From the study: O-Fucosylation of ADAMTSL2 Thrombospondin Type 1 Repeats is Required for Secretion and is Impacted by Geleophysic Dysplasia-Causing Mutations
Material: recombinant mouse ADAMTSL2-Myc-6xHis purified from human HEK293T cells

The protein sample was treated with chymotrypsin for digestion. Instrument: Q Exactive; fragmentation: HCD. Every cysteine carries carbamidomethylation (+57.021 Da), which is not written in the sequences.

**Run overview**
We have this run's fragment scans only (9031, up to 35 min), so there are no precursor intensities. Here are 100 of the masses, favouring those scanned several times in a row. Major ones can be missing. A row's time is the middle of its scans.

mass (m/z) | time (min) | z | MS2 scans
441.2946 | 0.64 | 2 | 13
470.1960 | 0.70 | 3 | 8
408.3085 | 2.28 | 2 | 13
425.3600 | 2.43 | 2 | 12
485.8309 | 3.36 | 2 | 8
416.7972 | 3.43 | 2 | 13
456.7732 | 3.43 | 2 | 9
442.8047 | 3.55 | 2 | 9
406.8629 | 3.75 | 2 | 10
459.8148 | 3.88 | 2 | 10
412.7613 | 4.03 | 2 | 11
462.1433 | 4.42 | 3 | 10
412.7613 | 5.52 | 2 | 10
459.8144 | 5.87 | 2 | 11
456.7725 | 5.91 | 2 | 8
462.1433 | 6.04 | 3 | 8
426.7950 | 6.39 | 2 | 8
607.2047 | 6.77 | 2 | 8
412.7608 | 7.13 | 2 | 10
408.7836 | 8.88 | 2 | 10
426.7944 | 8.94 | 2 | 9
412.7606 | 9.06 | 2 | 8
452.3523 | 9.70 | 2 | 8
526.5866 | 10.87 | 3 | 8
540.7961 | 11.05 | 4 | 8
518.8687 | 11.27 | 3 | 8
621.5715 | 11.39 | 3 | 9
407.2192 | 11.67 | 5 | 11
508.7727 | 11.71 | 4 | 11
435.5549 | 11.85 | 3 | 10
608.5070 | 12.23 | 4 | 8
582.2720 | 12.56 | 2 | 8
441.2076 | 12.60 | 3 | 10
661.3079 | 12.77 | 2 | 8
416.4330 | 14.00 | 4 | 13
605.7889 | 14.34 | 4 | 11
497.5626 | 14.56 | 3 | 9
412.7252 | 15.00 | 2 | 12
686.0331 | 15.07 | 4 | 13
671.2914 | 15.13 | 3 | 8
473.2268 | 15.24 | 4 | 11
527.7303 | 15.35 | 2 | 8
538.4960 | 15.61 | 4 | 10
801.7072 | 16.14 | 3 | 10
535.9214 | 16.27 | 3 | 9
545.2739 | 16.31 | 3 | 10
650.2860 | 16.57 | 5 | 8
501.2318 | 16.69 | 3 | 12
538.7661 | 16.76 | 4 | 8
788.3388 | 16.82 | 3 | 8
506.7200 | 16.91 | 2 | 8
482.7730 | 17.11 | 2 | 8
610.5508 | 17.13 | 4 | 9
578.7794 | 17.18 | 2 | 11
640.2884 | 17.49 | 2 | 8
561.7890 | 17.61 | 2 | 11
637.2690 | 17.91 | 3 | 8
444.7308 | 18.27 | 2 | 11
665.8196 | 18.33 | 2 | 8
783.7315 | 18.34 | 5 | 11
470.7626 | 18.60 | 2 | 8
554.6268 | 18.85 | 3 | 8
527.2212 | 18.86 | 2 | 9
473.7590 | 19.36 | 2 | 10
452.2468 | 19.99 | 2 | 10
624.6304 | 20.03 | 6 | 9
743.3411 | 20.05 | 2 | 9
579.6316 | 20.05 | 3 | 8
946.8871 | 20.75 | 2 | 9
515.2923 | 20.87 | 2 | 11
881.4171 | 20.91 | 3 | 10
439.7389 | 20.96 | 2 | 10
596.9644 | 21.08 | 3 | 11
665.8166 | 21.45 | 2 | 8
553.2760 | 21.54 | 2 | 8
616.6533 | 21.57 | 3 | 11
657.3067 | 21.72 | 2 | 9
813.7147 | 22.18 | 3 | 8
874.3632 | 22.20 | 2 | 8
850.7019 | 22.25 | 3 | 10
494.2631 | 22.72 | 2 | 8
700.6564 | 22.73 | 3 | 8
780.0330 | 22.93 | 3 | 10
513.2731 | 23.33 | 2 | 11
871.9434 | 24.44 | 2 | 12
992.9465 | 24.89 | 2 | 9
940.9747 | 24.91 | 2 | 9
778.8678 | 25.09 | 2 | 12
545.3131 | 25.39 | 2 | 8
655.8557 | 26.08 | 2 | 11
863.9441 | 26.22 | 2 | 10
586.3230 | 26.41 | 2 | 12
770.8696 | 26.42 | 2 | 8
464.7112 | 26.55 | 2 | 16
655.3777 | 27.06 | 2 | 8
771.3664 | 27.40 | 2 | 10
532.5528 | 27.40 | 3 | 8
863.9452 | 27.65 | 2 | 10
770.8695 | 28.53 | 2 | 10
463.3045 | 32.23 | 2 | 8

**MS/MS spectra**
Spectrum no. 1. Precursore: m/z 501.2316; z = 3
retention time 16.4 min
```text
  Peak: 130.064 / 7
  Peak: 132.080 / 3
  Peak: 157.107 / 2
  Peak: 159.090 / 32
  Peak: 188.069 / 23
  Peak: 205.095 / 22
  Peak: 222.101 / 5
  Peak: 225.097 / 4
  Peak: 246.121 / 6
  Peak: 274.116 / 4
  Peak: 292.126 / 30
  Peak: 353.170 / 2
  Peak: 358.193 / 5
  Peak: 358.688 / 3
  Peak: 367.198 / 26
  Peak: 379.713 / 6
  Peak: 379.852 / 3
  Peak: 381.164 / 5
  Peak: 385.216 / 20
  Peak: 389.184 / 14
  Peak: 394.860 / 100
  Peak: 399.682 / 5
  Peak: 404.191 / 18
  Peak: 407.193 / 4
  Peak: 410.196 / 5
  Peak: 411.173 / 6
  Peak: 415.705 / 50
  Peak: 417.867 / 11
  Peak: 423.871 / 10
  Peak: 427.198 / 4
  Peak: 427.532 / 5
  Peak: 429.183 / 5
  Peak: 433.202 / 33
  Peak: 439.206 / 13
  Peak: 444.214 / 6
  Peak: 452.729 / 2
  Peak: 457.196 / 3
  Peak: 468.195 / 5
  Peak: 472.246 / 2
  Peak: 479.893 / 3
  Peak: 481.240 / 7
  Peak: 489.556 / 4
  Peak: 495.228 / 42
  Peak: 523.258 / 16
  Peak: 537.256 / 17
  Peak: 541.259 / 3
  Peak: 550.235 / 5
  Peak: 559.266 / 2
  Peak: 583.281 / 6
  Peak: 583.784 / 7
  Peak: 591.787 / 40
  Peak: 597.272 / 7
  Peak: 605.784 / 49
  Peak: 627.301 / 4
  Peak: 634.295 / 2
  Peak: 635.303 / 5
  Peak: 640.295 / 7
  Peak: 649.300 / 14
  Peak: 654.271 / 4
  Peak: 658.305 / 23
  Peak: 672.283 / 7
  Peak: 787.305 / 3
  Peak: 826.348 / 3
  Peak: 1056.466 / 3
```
Leading candidate: RLDSSRDGWHSW - very strong, 99%
Protein: Hemopexin (Hpx, Q91X72)
What each peak is: 159.090 (W immonium) | 205.095 (y1) | 225.097 (internal HS) | 274.116 (y2-H2O) | 292.126 (y2) | 358.193 (b6^2) | 381.164 (internal GWH) | 385.216 (b3) | 407.193 (b7-NH3^2) | 411.173 (y3-H2O) | 415.705 (b7^2) | 429.183 (y3) | 444.214 (b8^2) | 468.195 (internal GWHS) | 472.246 (b4) | 495.228 (precursor-H2O^3) | 537.256 (b9^2) | 550.235 (y9-H2O^2) | 597.272 (b10-NH3^2) | 605.784 (b10^2) | 640.295 (b11-H2O^2) | 649.300 (b11^2) | 654.271 (y5-H2O) | 672.283 (y5) | 787.305 (y6)

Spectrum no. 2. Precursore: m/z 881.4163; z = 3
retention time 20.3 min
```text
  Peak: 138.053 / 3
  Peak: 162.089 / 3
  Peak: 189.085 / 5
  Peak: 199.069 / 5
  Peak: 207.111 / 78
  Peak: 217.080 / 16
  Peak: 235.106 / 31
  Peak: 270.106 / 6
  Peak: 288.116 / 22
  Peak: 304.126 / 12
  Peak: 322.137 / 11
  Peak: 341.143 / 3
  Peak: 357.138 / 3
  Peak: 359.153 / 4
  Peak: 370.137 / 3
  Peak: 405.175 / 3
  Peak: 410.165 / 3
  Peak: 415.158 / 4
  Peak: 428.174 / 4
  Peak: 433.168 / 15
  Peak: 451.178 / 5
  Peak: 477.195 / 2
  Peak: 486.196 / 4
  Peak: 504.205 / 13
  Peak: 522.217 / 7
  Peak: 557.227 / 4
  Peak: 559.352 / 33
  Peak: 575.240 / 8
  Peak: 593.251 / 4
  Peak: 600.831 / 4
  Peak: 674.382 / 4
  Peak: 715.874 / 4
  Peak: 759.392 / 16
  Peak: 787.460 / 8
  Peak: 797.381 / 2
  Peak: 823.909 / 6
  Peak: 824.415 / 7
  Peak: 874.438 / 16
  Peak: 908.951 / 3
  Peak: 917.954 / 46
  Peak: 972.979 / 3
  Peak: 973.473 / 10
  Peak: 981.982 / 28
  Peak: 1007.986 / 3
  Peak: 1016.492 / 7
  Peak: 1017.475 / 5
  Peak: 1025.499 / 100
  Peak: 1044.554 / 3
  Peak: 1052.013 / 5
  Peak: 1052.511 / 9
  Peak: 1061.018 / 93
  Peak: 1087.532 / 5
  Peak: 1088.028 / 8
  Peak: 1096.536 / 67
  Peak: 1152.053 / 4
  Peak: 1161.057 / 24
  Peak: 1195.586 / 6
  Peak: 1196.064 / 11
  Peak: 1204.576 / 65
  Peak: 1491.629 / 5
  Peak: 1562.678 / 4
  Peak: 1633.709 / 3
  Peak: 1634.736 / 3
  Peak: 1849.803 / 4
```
Leading candidate: SFSEAASQSTESTERQELDSARLL - very strong, 99%
Protein: ADAMTS-like protein 2 (Adamtsl2, Q7TSK7)
What each peak is: 189.085 (internal ST) | 199.069 (internal SE-H2O) | 207.111 (a2) | 217.080 (internal SE) | 235.106 (b2) | 270.106 (internal SEA-H2O) | 288.116 (internal SEA) | 304.126 (b3-H2O) | 322.137 (b3) | 359.153 (internal SEAA) | 433.168 (b4-H2O) | 451.178 (b4) | 504.205 (b5-H2O) | 522.217 (b5) | 559.352 (y5) | 575.240 (b6-H2O) | 593.251 (b6) | 600.831 (y10^2) | 674.382 (y6) | 715.874 (y12^2) | 759.392 (y13^2) | 787.460 (y7) | 823.909 (y14^2) | 824.415 (y14^2+i) | 874.438 (y15^2) | 908.951 (y16-H2O^2) | 917.954 (y16^2) | 972.979 (y17-H2O^2) | 973.473 (y17-NH3^2) | 981.982 (y17^2) | 1016.492 (y18-H2O^2) | 1025.499 (y18^2) | 1044.554 (y9) | 1052.013 (y19-H2O^2) | 1052.511 (y19-NH3^2) | 1061.018 (y19^2) | 1087.532 (y20-H2O^2) | 1088.028 (y20-NH3^2) | 1096.536 (y20^2) | 1152.053 (y21-H2O^2) | 1161.057 (y21^2) | 1196.064 (y22-NH3^2) | 1204.576 (y22^2)

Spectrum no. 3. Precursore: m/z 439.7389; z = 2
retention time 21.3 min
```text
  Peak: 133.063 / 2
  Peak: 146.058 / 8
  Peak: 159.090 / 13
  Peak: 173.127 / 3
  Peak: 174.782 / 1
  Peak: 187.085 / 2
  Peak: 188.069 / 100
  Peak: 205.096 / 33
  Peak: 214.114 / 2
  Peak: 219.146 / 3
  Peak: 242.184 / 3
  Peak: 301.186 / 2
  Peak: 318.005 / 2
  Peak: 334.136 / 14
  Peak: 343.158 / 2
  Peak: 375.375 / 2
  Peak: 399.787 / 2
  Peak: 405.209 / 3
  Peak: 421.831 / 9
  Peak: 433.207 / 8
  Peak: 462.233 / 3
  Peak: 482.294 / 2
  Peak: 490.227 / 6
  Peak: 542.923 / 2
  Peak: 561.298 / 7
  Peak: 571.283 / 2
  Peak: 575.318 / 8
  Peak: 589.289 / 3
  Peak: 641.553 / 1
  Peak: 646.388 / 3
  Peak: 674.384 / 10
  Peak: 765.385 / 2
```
Leading candidate: GFLVKEW - very strong, 99%
Protein: Neuronal nitric oxide synthase (NOS-I, Q9JJ30)
What each peak is: 159.090 (W immonium) | 187.085 (b2-H2O) | 205.096 (b2) | 334.136 (y2) | 462.233 (y3) | 561.298 (y4) | 646.388 (a6) | 674.384 (b6)

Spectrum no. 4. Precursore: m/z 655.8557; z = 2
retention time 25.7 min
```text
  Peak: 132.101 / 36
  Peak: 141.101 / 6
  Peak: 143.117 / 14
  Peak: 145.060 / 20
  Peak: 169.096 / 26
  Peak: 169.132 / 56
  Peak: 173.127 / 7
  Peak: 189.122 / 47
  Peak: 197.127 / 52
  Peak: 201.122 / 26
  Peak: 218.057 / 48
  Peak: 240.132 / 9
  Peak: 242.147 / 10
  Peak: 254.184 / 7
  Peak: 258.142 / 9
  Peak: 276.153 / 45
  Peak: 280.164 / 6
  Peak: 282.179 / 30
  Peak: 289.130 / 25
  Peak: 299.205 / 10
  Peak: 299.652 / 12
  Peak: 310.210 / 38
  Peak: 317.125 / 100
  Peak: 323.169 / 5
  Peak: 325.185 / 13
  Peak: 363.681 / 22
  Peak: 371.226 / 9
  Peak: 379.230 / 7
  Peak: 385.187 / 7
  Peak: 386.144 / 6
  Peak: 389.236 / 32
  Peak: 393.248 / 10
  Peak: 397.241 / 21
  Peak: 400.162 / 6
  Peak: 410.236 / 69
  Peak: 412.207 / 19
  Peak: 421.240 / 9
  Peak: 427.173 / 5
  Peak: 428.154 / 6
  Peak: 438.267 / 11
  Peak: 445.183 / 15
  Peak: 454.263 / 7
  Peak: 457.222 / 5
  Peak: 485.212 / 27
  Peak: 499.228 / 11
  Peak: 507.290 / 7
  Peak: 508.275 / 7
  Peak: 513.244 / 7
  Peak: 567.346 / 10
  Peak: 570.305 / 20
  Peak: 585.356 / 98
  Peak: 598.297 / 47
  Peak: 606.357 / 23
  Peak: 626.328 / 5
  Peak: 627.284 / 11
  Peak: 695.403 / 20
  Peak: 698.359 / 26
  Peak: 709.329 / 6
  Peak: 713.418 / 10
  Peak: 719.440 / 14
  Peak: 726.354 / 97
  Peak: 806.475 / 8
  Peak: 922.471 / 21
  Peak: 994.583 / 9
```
Leading candidate: CGVPAIQPVLSGL - very strong, 99%
Protein: Chymotrypsinogen A (P00766, Bos taurus), a common contaminant
What each peak is: 132.101 (y1) | 141.101 (internal PA-CO) | 145.060 (internal SG) | 169.096 (internal PA) | 169.132 (internal VP-CO) | 173.127 (internal LS-CO) | 189.122 (y2) | 197.127 (internal VP) | 201.122 (internal LS) | 218.057 (b2) | 242.147 (internal IQ) | 258.142 (y3-H2O) | 276.153 (y3) | 282.179 (internal PAI) | 289.130 (a3) | 310.210 (internal PVL) | 317.125 (b3) | 325.185 (internal QPV) | 371.226 (y4-H2O) | 389.236 (y4) | 397.241 (internal PVLS) | 410.236 (internal PAIQ) | 438.267 (internal IQPV) | 454.263 (internal PVLSG) | 457.222 (a5) | 485.212 (b5) | 507.290 (internal PAIQP) | 567.346 (y6-H2O) | 570.305 (a6) | 585.356 (y6) | 598.297 (b6) | 606.357 (internal PAIQPV) | 695.403 (y7-H2O) | 698.359 (a7) | 709.329 (b7-NH3) | 713.418 (y7) | 726.354 (b7) | 922.471 (b9) | 994.583 (y10)

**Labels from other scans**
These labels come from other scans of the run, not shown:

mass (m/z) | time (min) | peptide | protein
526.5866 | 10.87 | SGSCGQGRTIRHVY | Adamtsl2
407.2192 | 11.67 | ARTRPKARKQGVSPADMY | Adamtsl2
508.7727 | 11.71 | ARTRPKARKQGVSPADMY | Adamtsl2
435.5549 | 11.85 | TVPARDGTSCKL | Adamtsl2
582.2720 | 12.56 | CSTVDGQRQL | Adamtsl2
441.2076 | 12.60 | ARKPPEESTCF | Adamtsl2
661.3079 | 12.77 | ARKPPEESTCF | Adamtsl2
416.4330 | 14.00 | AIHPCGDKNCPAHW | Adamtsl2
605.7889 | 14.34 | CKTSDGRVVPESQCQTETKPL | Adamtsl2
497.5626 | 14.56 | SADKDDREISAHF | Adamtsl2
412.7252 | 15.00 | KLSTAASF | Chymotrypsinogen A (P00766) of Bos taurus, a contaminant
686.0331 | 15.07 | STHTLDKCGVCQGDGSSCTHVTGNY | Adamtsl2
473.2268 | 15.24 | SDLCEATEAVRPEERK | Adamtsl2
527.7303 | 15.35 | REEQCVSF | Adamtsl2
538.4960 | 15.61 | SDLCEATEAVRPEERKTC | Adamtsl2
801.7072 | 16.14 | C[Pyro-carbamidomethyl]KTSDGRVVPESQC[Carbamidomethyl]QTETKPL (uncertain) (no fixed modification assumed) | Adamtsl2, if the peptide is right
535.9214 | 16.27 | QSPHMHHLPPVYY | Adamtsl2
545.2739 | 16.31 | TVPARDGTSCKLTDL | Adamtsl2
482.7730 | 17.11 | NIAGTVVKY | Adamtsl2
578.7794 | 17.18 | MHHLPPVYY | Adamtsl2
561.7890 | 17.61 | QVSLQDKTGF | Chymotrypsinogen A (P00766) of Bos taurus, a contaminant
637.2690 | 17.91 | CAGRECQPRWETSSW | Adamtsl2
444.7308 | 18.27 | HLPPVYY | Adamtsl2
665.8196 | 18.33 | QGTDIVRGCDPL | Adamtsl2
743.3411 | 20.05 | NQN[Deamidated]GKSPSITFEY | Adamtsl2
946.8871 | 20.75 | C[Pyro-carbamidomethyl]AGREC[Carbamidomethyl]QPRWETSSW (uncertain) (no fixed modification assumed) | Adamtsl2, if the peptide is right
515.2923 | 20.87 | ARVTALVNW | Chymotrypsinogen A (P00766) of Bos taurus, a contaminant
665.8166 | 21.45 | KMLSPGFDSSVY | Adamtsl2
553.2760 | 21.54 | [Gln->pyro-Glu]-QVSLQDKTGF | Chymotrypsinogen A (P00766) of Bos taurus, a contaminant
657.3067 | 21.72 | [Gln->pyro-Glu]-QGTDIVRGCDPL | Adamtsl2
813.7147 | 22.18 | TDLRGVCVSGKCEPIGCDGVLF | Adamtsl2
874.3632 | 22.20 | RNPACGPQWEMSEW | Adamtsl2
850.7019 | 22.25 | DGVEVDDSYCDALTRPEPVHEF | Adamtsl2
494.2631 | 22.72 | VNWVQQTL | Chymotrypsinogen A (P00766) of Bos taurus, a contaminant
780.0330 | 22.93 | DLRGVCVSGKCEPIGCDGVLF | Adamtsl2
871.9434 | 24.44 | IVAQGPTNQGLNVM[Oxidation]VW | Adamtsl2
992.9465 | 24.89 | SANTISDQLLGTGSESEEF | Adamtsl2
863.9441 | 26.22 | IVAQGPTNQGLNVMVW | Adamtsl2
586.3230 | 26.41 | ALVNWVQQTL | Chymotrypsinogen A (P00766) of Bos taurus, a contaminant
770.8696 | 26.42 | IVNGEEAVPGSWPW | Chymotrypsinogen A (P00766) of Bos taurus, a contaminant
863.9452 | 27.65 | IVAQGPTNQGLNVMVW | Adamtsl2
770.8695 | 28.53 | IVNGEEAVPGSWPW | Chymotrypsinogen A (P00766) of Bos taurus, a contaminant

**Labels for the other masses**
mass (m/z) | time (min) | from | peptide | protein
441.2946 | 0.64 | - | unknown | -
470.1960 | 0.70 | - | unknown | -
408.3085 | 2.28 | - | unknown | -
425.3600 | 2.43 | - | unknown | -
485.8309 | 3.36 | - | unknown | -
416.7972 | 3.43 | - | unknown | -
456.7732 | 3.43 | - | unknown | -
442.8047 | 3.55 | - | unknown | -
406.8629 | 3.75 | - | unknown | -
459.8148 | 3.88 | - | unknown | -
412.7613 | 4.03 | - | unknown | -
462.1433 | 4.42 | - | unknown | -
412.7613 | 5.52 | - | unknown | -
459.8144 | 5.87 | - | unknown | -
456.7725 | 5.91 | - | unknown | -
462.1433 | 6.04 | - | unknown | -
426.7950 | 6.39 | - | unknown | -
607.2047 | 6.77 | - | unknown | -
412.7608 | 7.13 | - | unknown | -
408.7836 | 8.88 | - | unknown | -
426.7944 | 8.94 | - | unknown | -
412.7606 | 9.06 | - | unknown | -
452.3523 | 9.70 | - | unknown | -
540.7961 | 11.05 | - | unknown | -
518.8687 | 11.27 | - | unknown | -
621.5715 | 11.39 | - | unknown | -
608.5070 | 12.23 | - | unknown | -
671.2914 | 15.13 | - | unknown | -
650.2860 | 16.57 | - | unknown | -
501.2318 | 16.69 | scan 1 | RLDSSRDGWHSW | Hpx
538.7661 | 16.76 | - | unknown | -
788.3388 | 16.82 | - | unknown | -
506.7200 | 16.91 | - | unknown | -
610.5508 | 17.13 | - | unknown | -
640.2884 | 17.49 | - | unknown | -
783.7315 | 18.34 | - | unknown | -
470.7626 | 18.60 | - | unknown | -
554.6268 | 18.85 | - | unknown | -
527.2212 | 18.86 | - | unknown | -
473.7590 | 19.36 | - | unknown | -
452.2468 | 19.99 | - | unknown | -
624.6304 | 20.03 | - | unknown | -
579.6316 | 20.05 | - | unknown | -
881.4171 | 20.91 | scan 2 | SFSEAASQSTESTERQELDSARLL | Adamtsl2
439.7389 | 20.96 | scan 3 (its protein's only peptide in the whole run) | GFLVKEW | NOS-I (rests on one peptide)
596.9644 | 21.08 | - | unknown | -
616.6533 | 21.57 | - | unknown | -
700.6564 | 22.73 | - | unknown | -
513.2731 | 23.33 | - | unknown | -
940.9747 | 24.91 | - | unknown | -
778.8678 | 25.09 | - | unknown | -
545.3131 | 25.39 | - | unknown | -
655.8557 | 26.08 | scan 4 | CGVPAIQPVLSGL | Chymotrypsinogen A (P00766) of Bos taurus, a contaminant
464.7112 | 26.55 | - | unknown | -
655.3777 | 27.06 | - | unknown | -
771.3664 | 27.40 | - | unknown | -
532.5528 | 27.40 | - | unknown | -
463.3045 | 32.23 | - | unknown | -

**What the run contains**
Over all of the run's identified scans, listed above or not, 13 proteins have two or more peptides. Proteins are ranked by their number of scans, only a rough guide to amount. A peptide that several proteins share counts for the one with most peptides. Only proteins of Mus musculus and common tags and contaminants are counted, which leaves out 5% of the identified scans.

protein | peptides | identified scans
ADAMTS-like protein 2 (Adamtsl2, Q7TSK7) | 120 | 690
Chymotrypsinogen A (P00766, Bos taurus), a common contaminant | 27 | 147
Albumin (ALB, P02769, Bos taurus), a common contaminant | 24 | 45
Alpha-2-macroglobulin (A2M, Q7SIH1, Bos taurus), a common contaminant | 25 | 35
Hemopexin (Hpx, Q91X72) | 5 | 24
Alpha-2-HS-glycoprotein (AHSG, P12763, Bos taurus), a common contaminant | 6 | 8
Alpha-1-antiproteinase (SERPINA1, P34955, Bos taurus), a common contaminant | 5 | 8
Complement C3 (C3, Q2UVX4, Bos taurus), a common contaminant | 6 | 7
Heterogeneous nuclear ribonucleoprotein L (Hnrnpl, Q8R081) | 3 | 5
TLC domain-containing protein 4 (Tlcd4, Q8CGF5) | 2 | 5
Inter-alpha-trypsin inhibitor heavy chain H4 (ITIH4, Q3T052, Bos taurus), a common contaminant | 4 | 4
Tubulin alpha-1B chain (Tuba1b, P05213) (or a close relative) | 2 | 4
Hemoglobin subunit alpha (HBA, P01966, Bos taurus), a common contaminant | 2 | 4